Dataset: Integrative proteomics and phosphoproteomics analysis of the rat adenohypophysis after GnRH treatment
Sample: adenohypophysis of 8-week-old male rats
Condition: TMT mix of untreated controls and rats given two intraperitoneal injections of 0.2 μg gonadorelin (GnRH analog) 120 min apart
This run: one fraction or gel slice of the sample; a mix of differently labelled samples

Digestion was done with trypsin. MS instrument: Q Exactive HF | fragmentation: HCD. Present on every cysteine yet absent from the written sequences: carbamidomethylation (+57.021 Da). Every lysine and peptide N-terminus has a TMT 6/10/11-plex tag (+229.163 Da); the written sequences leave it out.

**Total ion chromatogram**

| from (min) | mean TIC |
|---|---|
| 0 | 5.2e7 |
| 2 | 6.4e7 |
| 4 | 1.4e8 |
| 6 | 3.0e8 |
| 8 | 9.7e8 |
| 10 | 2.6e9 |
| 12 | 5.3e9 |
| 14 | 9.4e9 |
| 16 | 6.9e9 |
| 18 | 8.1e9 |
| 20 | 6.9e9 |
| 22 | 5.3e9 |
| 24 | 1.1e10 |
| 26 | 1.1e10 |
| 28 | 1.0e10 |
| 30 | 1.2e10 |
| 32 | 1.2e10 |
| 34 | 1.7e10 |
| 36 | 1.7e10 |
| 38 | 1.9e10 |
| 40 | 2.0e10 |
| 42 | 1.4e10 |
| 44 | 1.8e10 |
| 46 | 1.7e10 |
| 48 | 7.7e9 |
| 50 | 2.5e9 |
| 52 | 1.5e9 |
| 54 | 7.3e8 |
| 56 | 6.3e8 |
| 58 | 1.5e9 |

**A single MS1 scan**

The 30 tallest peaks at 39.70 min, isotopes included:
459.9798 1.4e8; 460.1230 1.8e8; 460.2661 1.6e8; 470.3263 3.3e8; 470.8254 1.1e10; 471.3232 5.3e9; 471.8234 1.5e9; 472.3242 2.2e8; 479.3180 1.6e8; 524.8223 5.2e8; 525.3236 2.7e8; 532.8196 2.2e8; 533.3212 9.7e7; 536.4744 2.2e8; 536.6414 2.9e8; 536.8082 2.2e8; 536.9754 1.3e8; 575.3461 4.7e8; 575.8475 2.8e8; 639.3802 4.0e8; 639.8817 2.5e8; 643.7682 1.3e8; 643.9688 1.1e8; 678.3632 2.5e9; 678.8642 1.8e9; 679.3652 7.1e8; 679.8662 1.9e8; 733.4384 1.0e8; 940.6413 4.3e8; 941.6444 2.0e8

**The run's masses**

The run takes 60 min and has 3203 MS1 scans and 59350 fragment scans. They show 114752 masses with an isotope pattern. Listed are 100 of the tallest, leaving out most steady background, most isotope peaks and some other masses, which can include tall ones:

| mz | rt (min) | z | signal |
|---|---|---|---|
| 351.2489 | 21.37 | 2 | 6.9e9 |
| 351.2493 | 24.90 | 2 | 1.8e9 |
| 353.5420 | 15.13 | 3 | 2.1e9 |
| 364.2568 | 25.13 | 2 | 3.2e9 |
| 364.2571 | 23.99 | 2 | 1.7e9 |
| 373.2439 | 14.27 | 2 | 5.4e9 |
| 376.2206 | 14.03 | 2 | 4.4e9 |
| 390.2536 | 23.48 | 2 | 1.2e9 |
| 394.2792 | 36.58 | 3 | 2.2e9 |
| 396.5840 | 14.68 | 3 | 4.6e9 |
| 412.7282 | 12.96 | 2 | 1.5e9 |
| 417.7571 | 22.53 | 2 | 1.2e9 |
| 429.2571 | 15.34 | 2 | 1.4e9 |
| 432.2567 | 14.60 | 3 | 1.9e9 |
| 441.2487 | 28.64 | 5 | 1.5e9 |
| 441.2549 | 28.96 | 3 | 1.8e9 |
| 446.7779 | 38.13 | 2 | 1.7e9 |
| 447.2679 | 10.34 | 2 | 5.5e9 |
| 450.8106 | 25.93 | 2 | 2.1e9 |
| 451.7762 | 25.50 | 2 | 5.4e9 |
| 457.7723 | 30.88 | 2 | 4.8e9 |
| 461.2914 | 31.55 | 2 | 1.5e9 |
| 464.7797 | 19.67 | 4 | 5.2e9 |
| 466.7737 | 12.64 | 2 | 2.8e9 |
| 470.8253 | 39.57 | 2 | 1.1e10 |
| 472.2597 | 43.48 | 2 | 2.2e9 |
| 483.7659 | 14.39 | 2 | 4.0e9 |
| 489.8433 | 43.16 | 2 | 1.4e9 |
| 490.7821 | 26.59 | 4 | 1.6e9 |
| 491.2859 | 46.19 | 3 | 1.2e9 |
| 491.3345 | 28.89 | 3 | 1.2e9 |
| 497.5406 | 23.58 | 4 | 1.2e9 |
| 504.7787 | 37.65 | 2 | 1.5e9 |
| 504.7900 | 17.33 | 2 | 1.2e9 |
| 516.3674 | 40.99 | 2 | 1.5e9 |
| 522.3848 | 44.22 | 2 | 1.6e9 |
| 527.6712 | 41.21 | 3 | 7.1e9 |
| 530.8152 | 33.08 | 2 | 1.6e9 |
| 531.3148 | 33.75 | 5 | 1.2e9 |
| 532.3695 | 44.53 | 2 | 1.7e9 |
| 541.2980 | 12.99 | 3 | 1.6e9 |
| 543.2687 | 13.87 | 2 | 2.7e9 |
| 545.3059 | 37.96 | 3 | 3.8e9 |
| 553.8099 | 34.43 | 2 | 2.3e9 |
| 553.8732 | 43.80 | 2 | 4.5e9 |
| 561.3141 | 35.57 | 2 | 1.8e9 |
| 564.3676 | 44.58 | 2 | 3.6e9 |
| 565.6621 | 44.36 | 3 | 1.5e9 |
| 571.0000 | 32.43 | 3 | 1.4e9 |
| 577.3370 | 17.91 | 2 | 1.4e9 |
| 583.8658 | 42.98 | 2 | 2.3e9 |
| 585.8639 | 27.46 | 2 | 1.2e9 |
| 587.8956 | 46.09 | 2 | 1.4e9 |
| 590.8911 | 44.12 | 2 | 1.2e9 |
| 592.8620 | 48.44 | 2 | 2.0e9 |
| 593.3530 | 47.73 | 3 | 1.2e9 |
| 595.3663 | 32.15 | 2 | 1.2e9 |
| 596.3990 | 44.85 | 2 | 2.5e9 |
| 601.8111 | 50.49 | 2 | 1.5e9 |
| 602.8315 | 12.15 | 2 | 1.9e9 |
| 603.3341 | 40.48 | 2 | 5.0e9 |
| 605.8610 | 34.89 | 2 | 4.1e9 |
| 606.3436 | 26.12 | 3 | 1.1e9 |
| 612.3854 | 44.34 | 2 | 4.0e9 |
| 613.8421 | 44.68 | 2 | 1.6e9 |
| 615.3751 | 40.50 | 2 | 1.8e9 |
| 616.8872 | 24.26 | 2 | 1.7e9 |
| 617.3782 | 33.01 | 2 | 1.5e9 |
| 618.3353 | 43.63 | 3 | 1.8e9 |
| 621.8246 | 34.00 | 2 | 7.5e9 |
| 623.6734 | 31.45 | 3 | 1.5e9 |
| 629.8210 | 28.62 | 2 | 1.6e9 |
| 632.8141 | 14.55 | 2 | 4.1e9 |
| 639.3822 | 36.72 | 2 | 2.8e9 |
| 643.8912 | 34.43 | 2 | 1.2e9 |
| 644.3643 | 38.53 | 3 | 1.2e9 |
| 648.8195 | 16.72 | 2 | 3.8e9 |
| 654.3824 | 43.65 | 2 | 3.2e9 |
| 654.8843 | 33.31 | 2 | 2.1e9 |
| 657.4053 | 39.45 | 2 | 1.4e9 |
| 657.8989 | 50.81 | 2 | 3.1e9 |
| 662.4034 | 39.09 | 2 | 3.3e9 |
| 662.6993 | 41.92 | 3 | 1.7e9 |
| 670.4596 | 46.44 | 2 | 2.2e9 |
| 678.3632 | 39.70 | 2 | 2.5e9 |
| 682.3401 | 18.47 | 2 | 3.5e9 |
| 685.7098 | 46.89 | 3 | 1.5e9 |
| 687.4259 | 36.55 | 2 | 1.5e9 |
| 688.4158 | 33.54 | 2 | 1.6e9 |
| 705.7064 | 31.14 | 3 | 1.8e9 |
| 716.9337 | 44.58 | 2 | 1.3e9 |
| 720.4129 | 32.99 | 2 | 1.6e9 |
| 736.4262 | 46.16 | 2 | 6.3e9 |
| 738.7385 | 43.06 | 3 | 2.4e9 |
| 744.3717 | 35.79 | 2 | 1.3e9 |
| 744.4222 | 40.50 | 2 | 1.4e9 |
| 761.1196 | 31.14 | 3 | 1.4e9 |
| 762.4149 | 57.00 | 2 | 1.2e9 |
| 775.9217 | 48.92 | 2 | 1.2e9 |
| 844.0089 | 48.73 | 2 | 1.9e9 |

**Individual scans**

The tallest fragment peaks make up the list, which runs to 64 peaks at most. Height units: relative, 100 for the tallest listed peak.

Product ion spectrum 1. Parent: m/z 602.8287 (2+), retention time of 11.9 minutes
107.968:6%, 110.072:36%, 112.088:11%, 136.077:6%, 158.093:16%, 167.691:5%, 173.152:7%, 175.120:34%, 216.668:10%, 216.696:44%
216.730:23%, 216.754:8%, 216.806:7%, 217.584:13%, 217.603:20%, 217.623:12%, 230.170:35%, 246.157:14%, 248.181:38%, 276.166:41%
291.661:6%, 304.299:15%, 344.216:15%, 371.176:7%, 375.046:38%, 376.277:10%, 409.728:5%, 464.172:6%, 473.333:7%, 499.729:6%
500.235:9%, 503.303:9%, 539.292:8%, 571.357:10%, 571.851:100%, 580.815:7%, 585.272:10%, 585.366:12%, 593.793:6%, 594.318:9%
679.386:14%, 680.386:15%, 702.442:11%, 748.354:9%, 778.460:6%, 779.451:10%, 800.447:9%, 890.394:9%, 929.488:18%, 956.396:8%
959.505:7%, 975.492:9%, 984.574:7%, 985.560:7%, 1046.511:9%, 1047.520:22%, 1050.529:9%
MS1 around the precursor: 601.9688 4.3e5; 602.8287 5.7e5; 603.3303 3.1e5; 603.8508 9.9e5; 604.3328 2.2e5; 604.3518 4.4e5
Plausible peptides: {"NLQTNETR": "95%"}
Fragment matches:
276.17	y2
230.17	cleaved tag
175.12	y1
929.49	b6
158.09	y1-NH3
344.22	b1
585.37	b3
112.09	imm. R-NH3
594.32	prec-NH3^2
800.45	b5
748.35	y6

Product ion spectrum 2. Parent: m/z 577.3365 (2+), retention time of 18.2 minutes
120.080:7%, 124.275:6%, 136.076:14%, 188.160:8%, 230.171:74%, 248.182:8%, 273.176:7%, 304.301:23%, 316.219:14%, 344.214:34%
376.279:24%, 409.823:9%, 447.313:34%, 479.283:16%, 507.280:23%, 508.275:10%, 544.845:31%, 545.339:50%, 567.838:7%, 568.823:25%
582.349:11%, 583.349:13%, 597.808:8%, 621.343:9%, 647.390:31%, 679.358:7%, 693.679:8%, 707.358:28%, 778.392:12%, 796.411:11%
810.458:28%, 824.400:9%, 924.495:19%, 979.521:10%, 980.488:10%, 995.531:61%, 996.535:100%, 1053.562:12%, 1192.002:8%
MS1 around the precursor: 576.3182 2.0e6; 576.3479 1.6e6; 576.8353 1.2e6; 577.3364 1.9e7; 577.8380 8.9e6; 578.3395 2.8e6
Plausible peptides: {"GGYAAEK": "50%", "GGYAEAK": "25%"}
The order of two neighbouring residues is in doubt.
Fragment matches, assuming the first:
230.17	cleaved tag
344.21	b2
647.39	y4
810.46	y5
568.82	prec-NH3^2
376.28	y1
507.28	b3
479.28	a3
136.08	imm. Y
316.22	a2
778.39	b6

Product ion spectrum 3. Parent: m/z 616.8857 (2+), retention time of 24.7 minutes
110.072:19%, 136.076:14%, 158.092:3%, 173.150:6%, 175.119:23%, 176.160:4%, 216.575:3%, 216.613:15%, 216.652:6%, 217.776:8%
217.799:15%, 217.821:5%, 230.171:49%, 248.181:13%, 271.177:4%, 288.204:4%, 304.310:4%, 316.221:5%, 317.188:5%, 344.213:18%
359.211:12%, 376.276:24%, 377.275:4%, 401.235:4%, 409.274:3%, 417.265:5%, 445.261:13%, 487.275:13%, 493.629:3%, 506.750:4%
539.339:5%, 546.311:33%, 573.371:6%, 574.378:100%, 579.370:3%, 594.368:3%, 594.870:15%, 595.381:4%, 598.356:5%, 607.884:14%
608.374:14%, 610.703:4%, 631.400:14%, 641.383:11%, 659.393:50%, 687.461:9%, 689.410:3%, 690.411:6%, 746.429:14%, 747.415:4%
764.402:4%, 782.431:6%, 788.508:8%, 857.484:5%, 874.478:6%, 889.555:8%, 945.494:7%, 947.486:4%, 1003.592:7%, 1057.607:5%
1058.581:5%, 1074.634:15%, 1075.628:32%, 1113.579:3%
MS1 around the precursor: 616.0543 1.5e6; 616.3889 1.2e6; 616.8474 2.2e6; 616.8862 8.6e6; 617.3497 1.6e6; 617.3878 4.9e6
Plausible peptides: {"NTTIPTK": "99%"}
Fragment matches:
574.38	y3
659.39	b4
230.17	cleaved tag
546.31	b3
376.28	y1
344.21	b1
608.37	prec-NH3^2
607.88	prec-H2O^2
631.40	a4
445.26	b2
641.38	b4-H2O
687.46	y4
788.51	y5
889.56	y6
417.27	a2
316.22	a1

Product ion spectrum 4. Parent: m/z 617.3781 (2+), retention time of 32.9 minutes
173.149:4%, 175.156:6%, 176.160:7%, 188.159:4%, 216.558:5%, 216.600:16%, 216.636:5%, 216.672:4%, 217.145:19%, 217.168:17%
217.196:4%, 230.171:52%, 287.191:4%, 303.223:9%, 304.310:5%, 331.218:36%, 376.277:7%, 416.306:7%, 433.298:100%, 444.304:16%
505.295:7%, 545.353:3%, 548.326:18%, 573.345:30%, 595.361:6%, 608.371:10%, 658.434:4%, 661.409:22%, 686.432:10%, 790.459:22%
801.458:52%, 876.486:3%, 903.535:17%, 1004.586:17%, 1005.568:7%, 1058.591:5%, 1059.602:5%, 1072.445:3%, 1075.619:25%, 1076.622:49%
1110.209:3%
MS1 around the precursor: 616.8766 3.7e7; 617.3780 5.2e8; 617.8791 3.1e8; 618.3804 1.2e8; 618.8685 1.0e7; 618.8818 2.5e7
Plausible peptides: {"TIELDGK": "90%", "TLEIDGK": "5%"}
These differ only by I and L, which have the same mass.
Fragment matches, assuming the first:
433.30	y2
230.17	cleaved tag
801.46	b5
331.22	b1
573.35	b3
790.46	y5
661.41	y4
548.33	y3
903.54	y6
444.30	b2
608.37	prec-H2O^2
686.43	b4
303.22	a1
416.31	a2
376.28	y1
658.43	a4
545.35	a3

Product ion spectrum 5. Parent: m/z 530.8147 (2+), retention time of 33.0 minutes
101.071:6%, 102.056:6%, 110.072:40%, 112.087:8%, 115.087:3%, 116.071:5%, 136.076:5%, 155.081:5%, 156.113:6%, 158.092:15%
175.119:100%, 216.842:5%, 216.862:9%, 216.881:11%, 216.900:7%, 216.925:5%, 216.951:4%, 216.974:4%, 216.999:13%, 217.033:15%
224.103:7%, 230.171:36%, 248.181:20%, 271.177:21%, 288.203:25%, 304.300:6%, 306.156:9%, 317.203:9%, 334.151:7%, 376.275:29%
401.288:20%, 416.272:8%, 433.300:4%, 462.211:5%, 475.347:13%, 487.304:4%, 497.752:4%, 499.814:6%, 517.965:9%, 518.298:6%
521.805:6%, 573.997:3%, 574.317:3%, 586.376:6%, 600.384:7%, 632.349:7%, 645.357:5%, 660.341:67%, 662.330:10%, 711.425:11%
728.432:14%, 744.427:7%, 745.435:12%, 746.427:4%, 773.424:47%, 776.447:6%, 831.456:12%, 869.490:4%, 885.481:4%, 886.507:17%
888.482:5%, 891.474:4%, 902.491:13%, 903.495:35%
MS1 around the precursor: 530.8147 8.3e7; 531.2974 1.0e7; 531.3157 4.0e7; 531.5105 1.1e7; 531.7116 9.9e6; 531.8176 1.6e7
Plausible peptides: {"SVDEILR": "85%"}
Fragment matches:
175.12	y1
660.34	b4
773.42	b5
230.17	cleaved tag
288.20	y2
271.18	y2-NH3
401.29	y3
886.51	b6
158.09	y1-NH3
745.44	a5
317.20	b1
112.09	imm. R-NH3
416.27	b2
744.43	y6
632.35	a4
521.81	prec-H2O^2
102.06	imm. E
645.36	y5

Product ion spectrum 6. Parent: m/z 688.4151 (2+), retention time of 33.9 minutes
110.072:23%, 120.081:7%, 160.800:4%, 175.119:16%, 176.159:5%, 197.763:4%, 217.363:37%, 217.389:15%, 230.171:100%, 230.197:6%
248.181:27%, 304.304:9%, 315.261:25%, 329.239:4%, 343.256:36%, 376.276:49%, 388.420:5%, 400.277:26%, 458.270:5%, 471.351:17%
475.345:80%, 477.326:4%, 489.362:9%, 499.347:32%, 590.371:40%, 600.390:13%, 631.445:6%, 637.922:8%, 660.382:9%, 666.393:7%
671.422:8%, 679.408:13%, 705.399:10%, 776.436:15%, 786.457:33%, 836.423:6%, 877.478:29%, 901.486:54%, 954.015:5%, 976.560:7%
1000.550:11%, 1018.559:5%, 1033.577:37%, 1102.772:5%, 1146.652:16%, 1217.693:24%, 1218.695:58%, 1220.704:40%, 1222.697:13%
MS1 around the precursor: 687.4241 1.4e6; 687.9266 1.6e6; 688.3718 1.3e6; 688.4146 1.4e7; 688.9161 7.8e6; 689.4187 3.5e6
Plausible peptides: {"LGVTADDVK": "99%"}
Fragment matches:
230.17	cleaved tag
475.35	y2
901.49	b7
376.28	y1
590.37	y3
1033.58	y8
343.26	b1
786.46	b6
499.35	b3
877.48	y6
400.28	b2
315.26	a1
471.35	a3
776.44	y5
679.41	prec-H2O^2
600.39	b4
1000.55	b8
705.40	y4
671.42	b5
976.56	y7

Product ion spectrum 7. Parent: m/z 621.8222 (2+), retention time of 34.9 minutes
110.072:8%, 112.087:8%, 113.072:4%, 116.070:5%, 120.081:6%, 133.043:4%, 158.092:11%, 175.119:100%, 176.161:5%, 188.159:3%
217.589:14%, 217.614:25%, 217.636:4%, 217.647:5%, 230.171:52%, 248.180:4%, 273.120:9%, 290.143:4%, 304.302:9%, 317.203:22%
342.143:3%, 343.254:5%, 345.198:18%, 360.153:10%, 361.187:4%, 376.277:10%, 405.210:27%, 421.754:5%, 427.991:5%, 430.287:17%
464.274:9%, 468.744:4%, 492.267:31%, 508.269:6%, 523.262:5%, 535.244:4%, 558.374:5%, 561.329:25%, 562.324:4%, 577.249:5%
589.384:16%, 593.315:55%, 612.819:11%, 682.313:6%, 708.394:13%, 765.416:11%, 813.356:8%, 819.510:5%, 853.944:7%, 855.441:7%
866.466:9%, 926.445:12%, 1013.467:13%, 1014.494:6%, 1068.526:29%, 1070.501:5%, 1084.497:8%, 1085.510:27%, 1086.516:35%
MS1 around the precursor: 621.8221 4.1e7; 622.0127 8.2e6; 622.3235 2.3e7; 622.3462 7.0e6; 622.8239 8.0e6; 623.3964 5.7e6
Plausible peptides: {"SLMFGTSDR": "99%"}
Fragment matches:
175.12	y1
230.17	cleaved tag
1068.53	b8
561.33	b3
317.20	b1
430.29	b2
708.39	b4
926.45	y8
612.82	prec-H2O^2
158.09	y1-NH3
765.42	b5
360.15	y3-NH3
866.47	b6
273.12	y2-NH3
813.36	y7
112.09	imm. R-NH3
682.31	y6
120.08	imm. F
535.24	y5
290.14	y2

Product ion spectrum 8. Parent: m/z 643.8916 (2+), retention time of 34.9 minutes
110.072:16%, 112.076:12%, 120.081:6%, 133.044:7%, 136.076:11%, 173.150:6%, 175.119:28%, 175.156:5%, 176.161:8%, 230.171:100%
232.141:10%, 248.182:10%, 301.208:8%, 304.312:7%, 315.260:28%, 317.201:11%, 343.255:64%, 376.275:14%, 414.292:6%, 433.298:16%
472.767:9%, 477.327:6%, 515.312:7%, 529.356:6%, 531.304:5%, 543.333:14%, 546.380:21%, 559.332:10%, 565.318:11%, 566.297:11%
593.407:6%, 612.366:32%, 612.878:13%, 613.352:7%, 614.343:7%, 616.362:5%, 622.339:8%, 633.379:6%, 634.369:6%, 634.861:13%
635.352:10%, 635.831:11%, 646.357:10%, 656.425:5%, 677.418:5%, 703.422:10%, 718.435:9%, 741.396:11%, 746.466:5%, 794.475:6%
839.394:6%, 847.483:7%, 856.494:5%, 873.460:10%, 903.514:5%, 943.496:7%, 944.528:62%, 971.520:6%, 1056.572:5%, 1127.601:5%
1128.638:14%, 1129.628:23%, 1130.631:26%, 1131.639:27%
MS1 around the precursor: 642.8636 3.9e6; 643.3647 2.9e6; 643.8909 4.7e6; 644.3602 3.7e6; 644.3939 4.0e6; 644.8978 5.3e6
Plausible peptides: {"LPEGDLGK": "99%"}
Fragment matches:
230.17	cleaved tag
343.26	b1
944.53	y7
315.26	a1
546.38	y3
433.30	y2
376.28	y1
741.40	b5
718.44	y5
472.77	y7^2
847.48	y6
529.36	y3-NH3

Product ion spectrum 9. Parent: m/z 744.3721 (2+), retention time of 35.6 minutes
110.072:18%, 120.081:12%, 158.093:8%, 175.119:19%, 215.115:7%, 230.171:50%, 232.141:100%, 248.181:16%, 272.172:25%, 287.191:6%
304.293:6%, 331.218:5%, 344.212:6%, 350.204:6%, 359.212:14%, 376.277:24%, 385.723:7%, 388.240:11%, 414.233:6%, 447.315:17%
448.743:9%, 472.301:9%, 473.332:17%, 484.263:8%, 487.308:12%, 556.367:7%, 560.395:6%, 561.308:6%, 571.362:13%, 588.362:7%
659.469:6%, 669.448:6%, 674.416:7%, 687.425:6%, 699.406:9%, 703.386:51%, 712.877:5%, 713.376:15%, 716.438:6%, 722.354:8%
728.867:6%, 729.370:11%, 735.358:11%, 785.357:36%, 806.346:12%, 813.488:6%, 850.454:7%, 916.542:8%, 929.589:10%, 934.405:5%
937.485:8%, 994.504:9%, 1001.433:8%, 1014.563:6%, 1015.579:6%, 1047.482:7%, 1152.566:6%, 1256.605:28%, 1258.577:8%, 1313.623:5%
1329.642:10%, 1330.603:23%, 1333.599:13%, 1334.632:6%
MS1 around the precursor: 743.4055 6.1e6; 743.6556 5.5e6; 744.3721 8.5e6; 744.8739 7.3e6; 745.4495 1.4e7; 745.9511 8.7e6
Plausible peptides: {"GTVTDFSGFDGR": "99%"}
Fragment matches:
232.14	y2
703.39	b5
230.17	cleaved tag
785.36	y7
1256.61	b10
175.12	y1
120.08	imm. F
487.31	b3
735.36	prec-H2O^2
388.24	b2
994.50	b8
158.09	y1-NH3
937.49	b7
1001.43	y9
215.12	y2-NH3
588.36	b4
850.45	b6
287.19	b1
1313.62	b11

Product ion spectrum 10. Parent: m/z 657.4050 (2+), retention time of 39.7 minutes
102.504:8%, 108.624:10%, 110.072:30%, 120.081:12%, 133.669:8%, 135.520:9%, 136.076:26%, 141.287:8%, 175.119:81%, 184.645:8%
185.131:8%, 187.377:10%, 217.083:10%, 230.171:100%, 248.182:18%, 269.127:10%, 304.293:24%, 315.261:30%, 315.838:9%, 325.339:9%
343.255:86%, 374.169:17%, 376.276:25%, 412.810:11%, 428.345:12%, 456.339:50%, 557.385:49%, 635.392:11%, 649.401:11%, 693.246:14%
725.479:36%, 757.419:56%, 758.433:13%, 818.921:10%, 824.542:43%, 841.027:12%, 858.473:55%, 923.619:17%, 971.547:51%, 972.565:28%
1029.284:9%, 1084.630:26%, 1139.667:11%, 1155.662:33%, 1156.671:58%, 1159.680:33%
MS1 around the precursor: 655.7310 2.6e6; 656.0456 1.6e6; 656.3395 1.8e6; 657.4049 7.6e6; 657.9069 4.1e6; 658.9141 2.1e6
Plausible peptides: {"LITPAVVSER": "99%"}
Fragment matches:
230.17	cleaved tag
343.26	b1
175.12	y1
757.42	y7
858.47	y8
971.55	y9
456.34	b2
557.39	b3
824.54	b6
725.48	b5
315.26	a1
374.17	y3-NH3
923.62	b7
428.35	a2
217.08	internal SE

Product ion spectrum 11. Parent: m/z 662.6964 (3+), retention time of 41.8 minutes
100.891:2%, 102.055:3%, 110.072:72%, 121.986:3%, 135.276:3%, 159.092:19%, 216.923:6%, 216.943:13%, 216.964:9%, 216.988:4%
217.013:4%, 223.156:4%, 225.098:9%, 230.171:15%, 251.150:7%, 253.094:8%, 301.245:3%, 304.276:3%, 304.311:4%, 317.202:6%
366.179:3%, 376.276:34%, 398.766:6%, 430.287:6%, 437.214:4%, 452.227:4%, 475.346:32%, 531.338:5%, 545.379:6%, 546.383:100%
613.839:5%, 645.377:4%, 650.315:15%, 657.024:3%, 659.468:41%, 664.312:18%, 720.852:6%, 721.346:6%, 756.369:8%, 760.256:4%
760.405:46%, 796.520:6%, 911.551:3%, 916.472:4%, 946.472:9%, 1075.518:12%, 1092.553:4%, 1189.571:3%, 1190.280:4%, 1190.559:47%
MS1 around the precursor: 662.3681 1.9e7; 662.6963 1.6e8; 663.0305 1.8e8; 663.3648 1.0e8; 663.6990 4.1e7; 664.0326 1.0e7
Plausible peptides: {"SLTNDWEDHLAVK": "99%"}
Fragment matches:
546.38	y3
110.07	imm. H
1190.56	b8
760.41	b5
659.47	y4
376.28	y1
475.35	y2
159.09	imm. W
664.31	b9^2
230.17	cleaved tag
1075.52	b7
946.47	b6
225.10	internal DH-CO
756.37	b11^2
253.09	internal DH
251.15	internal HL
720.85	b10^2
398.77	y5^2
430.29	b2
796.52	y5
317.20	b1
531.34	b3
613.84	y8^2
223.16	internal HL-CO
645.38	b4
437.21	internal DHLA
102.06	imm. E
657.02	prec-NH3^3
366.18	internal DHL
911.55	y6

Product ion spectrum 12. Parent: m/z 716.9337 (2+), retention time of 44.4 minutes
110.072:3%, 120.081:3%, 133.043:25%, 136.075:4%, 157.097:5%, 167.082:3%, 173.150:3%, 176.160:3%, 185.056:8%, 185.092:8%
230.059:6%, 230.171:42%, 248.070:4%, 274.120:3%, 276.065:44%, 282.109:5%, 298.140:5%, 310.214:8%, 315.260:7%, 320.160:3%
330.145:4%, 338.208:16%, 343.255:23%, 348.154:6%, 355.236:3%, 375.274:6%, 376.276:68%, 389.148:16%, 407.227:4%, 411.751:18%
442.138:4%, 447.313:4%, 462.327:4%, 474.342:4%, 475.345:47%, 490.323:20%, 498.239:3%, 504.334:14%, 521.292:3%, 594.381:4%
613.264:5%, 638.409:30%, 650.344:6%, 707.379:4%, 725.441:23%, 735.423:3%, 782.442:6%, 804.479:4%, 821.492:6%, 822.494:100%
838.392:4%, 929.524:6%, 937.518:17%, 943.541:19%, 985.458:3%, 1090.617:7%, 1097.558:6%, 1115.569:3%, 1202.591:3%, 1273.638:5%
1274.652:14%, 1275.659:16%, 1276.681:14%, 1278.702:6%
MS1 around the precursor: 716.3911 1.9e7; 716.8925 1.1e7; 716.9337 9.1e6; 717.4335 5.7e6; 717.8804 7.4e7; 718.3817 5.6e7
Plausible peptides: {"LFPGGLDQK": "95%"}
Fragment matches:
376.28	y1
230.17	cleaved tag
343.26	b1
490.32	b2
943.54	y7
504.33	y2
1090.62	y8
315.26	a1
929.52	b7
462.33	a2
120.08	imm. F

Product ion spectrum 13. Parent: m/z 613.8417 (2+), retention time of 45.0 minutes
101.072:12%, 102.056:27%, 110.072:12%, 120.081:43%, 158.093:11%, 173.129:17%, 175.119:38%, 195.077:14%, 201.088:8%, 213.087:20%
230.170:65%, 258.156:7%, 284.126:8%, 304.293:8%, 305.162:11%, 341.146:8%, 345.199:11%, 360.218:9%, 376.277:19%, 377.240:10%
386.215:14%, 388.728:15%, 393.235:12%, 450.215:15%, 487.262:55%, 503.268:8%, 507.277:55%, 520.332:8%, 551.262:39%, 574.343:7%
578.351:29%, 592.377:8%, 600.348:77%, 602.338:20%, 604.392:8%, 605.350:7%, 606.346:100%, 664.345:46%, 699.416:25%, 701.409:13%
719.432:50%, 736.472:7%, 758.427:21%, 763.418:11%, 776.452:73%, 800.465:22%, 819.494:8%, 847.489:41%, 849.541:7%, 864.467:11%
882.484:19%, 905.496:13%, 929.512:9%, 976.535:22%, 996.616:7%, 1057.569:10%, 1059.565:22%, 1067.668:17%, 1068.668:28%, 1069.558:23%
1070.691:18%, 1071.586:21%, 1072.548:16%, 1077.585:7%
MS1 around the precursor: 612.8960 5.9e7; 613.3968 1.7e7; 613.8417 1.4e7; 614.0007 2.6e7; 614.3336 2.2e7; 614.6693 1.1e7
Plausible peptides: {"DASVVGFFR": "99%"}
Fragment matches:
230.17	cleaved tag
120.08	imm. F
175.12	y1
758.43	b6
602.34	b4
882.48	y8
701.41	b5
905.50	b7
345.20	b1
305.16	y2-NH3
864.47	y8-H2O
158.09	y1-NH3
503.27	b3
574.34	a4
Likely co-fragmented peptide: YNVLGAETVLTQM[Oxidation]R, 3+, precursor 614.00. Ions: y3 450.22, b2 507.28, y4 551.26, b3 606.35, y5 664.35, b4 719.43, y6 763.42, b5 776.45, b6 847.49, b7 976.54, b8 1077.59

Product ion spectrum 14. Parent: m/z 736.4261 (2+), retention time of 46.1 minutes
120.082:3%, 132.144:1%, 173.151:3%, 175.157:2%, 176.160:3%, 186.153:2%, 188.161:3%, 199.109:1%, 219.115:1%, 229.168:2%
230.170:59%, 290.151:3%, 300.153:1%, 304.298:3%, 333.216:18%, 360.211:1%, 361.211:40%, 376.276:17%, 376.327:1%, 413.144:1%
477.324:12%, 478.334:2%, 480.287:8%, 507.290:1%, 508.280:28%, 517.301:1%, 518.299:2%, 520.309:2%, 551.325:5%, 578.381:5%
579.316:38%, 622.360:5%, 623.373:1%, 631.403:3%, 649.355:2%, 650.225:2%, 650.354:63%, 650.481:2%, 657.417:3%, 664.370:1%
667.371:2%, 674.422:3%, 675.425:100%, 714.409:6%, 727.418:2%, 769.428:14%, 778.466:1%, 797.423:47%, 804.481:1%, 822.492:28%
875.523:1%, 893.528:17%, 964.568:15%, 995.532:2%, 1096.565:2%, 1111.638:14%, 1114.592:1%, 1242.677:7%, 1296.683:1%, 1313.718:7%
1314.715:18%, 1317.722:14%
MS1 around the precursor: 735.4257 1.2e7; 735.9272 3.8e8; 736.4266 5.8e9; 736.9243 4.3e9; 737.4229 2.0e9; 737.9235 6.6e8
Plausible peptides: {"MFAAFPTTK": "99%"}
Fragment matches:
675.43	y4
650.35	b4
230.17	cleaved tag
797.42	b5
361.21	b1
579.32	b3
822.49	y5
508.28	b2
333.22	a1
376.28	y1
893.53	y6
964.57	y7
1111.64	y8
769.43	a5
477.32	y2
480.29	a2
551.33	a3
622.36	a4
120.08	imm. F
290.15	internal FAA
657.42	y4-H2O
995.53	b7
727.42	prec-H2O^2
1096.57	b8
804.48	y5-H2O
219.12	internal FA
875.52	y6-H2O
199.11	internal PT

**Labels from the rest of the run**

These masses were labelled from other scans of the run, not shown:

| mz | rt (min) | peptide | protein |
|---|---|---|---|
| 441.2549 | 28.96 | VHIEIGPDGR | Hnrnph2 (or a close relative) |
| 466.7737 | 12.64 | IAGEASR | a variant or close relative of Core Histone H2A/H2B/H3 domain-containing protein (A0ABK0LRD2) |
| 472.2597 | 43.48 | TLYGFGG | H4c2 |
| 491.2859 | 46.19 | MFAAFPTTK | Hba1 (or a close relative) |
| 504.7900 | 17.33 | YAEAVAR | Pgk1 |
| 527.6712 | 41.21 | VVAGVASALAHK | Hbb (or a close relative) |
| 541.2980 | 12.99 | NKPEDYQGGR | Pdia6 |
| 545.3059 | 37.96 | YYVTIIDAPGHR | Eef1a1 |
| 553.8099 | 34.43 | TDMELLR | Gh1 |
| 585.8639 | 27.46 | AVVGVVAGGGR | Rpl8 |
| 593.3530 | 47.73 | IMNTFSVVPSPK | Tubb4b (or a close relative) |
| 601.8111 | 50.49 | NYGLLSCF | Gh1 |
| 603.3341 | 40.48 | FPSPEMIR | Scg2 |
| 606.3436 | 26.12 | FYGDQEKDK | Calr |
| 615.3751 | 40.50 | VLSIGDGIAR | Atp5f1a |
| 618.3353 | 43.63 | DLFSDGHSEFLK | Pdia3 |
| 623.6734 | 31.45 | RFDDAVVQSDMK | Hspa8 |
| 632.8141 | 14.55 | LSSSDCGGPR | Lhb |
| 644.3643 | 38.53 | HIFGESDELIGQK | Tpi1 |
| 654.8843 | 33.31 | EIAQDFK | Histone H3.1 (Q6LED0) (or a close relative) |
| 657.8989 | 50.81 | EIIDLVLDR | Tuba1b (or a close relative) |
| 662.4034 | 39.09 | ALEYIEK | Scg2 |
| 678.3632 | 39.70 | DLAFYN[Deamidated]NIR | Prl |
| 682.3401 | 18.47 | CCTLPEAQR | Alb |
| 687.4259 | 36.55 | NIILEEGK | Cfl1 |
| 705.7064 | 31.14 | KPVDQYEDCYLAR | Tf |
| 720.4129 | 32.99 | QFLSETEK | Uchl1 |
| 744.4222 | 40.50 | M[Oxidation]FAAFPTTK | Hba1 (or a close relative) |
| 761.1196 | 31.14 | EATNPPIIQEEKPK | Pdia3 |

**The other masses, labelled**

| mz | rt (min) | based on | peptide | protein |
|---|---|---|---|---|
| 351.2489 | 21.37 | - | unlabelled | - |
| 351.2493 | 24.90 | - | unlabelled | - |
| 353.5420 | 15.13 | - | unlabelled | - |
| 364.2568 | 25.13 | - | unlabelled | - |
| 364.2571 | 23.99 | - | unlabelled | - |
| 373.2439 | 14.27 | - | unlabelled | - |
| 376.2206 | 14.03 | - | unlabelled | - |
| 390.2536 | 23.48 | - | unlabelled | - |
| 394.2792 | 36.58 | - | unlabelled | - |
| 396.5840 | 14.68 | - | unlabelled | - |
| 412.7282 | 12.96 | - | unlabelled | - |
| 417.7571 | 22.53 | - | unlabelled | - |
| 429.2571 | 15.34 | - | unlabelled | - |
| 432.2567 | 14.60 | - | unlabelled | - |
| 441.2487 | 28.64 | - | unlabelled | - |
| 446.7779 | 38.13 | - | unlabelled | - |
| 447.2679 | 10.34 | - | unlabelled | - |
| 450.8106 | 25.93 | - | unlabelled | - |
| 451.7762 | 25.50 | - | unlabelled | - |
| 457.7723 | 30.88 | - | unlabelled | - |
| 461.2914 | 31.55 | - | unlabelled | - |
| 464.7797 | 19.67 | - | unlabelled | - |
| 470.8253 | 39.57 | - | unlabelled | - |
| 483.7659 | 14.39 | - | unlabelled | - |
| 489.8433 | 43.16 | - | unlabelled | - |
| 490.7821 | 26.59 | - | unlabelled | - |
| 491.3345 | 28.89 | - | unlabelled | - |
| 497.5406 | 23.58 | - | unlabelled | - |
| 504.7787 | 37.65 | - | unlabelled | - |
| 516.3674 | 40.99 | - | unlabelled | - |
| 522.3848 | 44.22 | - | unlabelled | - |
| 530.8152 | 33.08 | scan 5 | SVDEILR | Prdx1 |
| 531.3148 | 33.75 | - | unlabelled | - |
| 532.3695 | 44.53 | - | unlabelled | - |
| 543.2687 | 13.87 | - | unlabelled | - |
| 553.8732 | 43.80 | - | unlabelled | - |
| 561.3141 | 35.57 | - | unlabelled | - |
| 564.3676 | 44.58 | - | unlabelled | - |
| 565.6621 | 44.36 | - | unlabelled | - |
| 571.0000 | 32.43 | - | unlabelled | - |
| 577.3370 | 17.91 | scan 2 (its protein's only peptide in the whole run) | GGYAAEK (only a guess) | Dnaaf1, if the peptide is right (rests on one peptide) |
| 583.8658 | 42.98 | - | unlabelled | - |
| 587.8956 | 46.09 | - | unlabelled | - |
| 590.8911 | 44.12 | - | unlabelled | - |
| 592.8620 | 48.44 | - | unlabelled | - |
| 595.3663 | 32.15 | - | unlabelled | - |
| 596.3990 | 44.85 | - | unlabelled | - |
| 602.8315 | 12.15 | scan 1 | NLQTNETR | Ptprn2 |
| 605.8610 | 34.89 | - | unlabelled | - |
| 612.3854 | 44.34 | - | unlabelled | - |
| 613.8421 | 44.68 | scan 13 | DASVVGFFR | Pdia3 |
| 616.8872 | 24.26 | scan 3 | NTTIPTK | Hspa8 (or a close relative) |
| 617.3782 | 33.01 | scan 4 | TIELDGK | Rab1A (or a close relative) |
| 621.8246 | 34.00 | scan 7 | SLMFGTSDR | Gh1 |
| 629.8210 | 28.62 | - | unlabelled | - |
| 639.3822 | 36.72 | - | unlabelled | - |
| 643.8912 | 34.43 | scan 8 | LPEGDLGK | Eif5a |
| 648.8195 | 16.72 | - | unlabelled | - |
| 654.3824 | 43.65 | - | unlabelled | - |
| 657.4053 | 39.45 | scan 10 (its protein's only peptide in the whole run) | LITPAVVSER | Rps25 (rests on one peptide) |
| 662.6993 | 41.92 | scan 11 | SLTNDWEDHLAVK | Hsp90ab1 |
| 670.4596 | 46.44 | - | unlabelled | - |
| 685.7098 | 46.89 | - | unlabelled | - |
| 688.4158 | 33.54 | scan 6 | LGVTADDVK | Mdh1 |
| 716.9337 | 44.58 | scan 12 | LFPGGLDQK | Calr |
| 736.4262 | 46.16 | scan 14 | MFAAFPTTK | Hba1 (or a close relative) |
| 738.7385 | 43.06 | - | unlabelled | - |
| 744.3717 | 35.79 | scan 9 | GTVTDFSGFDGR | Anxa5 |
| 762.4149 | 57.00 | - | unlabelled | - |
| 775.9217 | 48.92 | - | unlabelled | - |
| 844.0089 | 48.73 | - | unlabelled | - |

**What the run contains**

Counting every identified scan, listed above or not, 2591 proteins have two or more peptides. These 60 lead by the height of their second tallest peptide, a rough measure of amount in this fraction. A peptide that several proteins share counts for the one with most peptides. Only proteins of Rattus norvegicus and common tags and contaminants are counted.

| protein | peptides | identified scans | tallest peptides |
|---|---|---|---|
| Histone H2A (H2ax, A0ABK0LP06) | 6 | 49 | 8.2e9 4.8e9 5.9e7 |
| Secretogranin-2 (Scg2, P10362) | 15 | 40 | 5.0e9 3.3e9 7.1e7 |
| Albumin (Alb, P02770) | 35 | 90 | 3.5e9 3.0e9 7.1e8 |
| Somatotropin (Gh1, P01244) | 23 | 151 | 7.5e9 2.3e9 1.5e9 |
| Heat shock cognate 71 kDa protein (Hspa8, P63018) | 20 | 59 | 1.9e9 1.7e9 1.5e9 |
| Protein disulfide-isomerase A3 (Pdia3, P11598) | 15 | 41 | 1.8e9 1.6e9 1.4e9 |
| Calreticulin (Calr, P18418) | 8 | 26 | 1.3e9 1.1e9 1.8e8 |
| Endoplasmic reticulum chaperone BiP (Hspa5, P06761) | 14 | 27 | 1.1e9 9.9e8 4.9e8 |
| Malate dehydrogenase, cytoplasmic (Mdh1, O88989) | 11 | 23 | 1.6e9 9.9e8 5.1e8 |
| Cofilin-1 (Cfl1, P45592) | 7 | 17 | 1.5e9 8.7e8 3.9e8 |
| Elongation factor 1-gamma (Eef1g, Q68FR6) | 5 | 7 | 1.3e9 8.0e8 1.5e8 |
| Synaptic vesicle membrane protein VAT-1 homolog (Vat1, Q3MIE4) | 6 | 15 | 9.8e8 7.7e8 1.4e8 |
| Small ribosomal subunit protein uS11 (Rps14, P13471) | 3 | 5 | 9.1e8 7.5e8 4.9e6 |
| Protein disulfide-isomerase (P4hb, P04785) | 13 | 24 | 1.1e9 7.4e8 5.1e8 |
| ATP synthase F(1) complex subunit alpha, mitochondrial (Atp5f1a, P15999) | 10 | 29 | 1.8e9 7.3e8 2.5e8 |
| Histone H4 (H4c2, P62804) | 5 | 20 | 2.2e9 6.3e8 3.2e8 |
| Hemoglobin subunit beta-1 (Hbb, P02091) | 15 | 73 | 7.1e9 6.1e8 5.9e8 |
| Serotransferrin (Tf, P12346) | 13 | 33 | 1.8e9 6.1e8 4.6e8 |
| Heat shock protein HSP 90-alpha (Hsp90aa1, P82995) | 7 | 15 | 6.1e8 6.0e8 6.4e7 |
| Tubulin beta-4B chain (Tubb4b, Q6P9T8) | 19 | 43 | 1.2e9 5.9e8 5.4e8 |
| Malate dehydrogenase, mitochondrial (Mdh2, P04636) | 6 | 11 | 6.7e8 5.9e8 1.9e8 |
| 14-3-3 protein beta/alpha (Ywhab, P35213) | 4 | 18 | 8.2e8 5.7e8 2.0e8 |
| Heterogeneous nuclear ribonucleoprotein U (Hnrnpu, Q6IMY8) | 10 | 22 | 8.3e8 5.6e8 3.3e8 |
| Heat shock protein HSP 90-beta (Hsp90ab1, P34058) | 15 | 42 | 1.7e9 5.4e8 2.5e8 |
| Core Histone H2A/H2B/H3 domain-containing protein (A0ABK0LRD2) | 6 | 16 | 2.8e9 5.4e8 1.6e8 |
| Prolactin (Prl, P01237) | 18 | 50 | 2.5e9 5.2e8 1.9e8 |
| Protein disulfide-isomerase A6 (Pdia6, Q63081) | 9 | 15 | 1.6e9 5.0e8 4.1e7 |
| Transketolase (Tkt, P50137) | 12 | 18 | 7.5e8 4.9e8 8.3e7 |
| Secretogranin-3 (Scg3, P47868) | 10 | 19 | 8.4e8 4.7e8 2.9e8 |
| Small ribosomal subunit protein uS4 (Rps9, P29314) | 3 | 6 | 5.0e8 4.7e8 1.0e8 |
| Annexin A6 (Anxa6, P48037) | 11 | 24 | 6.9e8 4.6e8 2.3e8 |
| Trifunctional enzyme subunit beta, mitochondrial (Hadhb, Q60587) | 10 | 26 | 5.1e8 4.3e8 4.0e8 |
| Hemopexin (Hpx, P20059) | 6 | 8 | 4.6e8 4.3e8 1.1e7 |
| Actin, cytoplasmic 2 (Actg1, P63259) (or a close relative) | 14 | 42 | 1.5e9 4.2e8 3.1e8 |
| Glucose-6-phosphate isomerase (Gpi, Q6P6V0) | 13 | 33 | 6.7e8 4.2e8 1.2e8 |
| Trifunctional enzyme subunit alpha, mitochondrial (Hadha, Q64428) | 10 | 24 | 4.9e8 4.1e8 3.3e8 |
| Sodium/potassium-transporting ATPase subunit alpha-1 (Atp1a1, P06685) | 13 | 30 | 6.0e8 4.0e8 2.4e8 |
| Small ribosomal subunit protein eS1 (Rps3a, P49242) | 7 | 18 | 7.2e8 4.0e8 3.2e8 |
| Histone H1.4 (H1-4, P15865) (or a close relative) | 2 | 7 | 1.4e9 3.9e8 |
| Alpha-actinin-4 (Actn4, Q9QXQ0) | 18 | 28 | 4.7e8 3.8e8 7.4e7 |
| ADP/ATP translocase 1 (Slc25a4, Q05962) | 6 | 13 | 8.6e8 3.8e8 3.3e8 |
| Collagen alpha-2(I) chain (Col1a2, P02466) | 14 | 25 | 3.8e8 3.6e8 2.0e8 |
| Pyrroline-5-carboxylate reductase 3 (Pycr3, A0A8I5Y6S6) | 7 | 15 | 5.5e8 3.6e8 1.3e8 |
| Protein disulfide-isomerase A4 (Pdia4, P38659) | 8 | 20 | 3.7e8 3.5e8 3.5e8 |
| Ras-related protein Rab-1A (Rab1A, Q6NYB7) | 4 | 11 | 1.5e9 3.5e8 1.6e8 |
| Clathrin heavy chain 1 (Cltc, P11442) | 24 | 41 | 4.8e8 3.4e8 2.0e8 |
| Large ribosomal subunit protein uL3 (Rpl3, P21531) | 8 | 22 | 4.2e8 3.4e8 2.0e8 |
| Argininosuccinate synthase (Ass1, P09034) | 8 | 21 | 4.3e8 3.4e8 3.4e8 |
| Platelet-activating factor acetylhydrolase IB subunit alpha2 (Pafah1b2, O35264) | 3 | 9 | 6.3e8 3.4e8 6.2e7 |
| Large ribosomal subunit protein eL27 (Rpl27, P61354) | 2 | 7 | 3.5e8 3.4e8 |
| Alpha-1-inhibitor 3 (A1i3, P14046) | 22 | 37 | 3.9e8 3.3e8 2.0e8 |
| Elongation factor 1-alpha 1 (Eef1a1, P62630) | 13 | 37 | 3.8e9 3.2e8 3.7e7 |
| Dolichyl-diphosphooligosaccharide--protein glycosyltransferase subunit 1 (Rpn1, P07153) | 11 | 16 | 3.9e8 3.2e8 1.9e8 |
| Guanine nucleotide-binding protein G(o) subunit alpha (Gnao1, P59215) | 6 | 9 | 3.8e8 3.2e8 1.1e8 |
| Glutathione S-transferase alpha-3 (Gsta3, P04904) (or a close relative) | 2 | 3 | 6.9e8 3.2e8 |
| Proteasome activator complex subunit 2 (Psme2, Q63798) | 5 | 8 | 6.1e8 3.1e8 2.1e8 |
| Peroxiredoxin-5, mitochondrial (Prdx5, Q9R063) | 3 | 5 | 5.0e8 3.1e8 4.9e6 |
| Serine/arginine-rich splicing factor 7 (Srsf7, A6H9R6) | 5 | 11 | 3.1e8 3.0e8 7.5e6 |
| Hemoglobin subunit alpha-1/2 (Hba1, P01946) | 13 | 105 | 6.3e9 2.9e8 8.5e7 |
| Alpha-1-macroglobulin (A1m, Q63041) | 16 | 23 | 3.2e8 2.9e8 2.8e8 |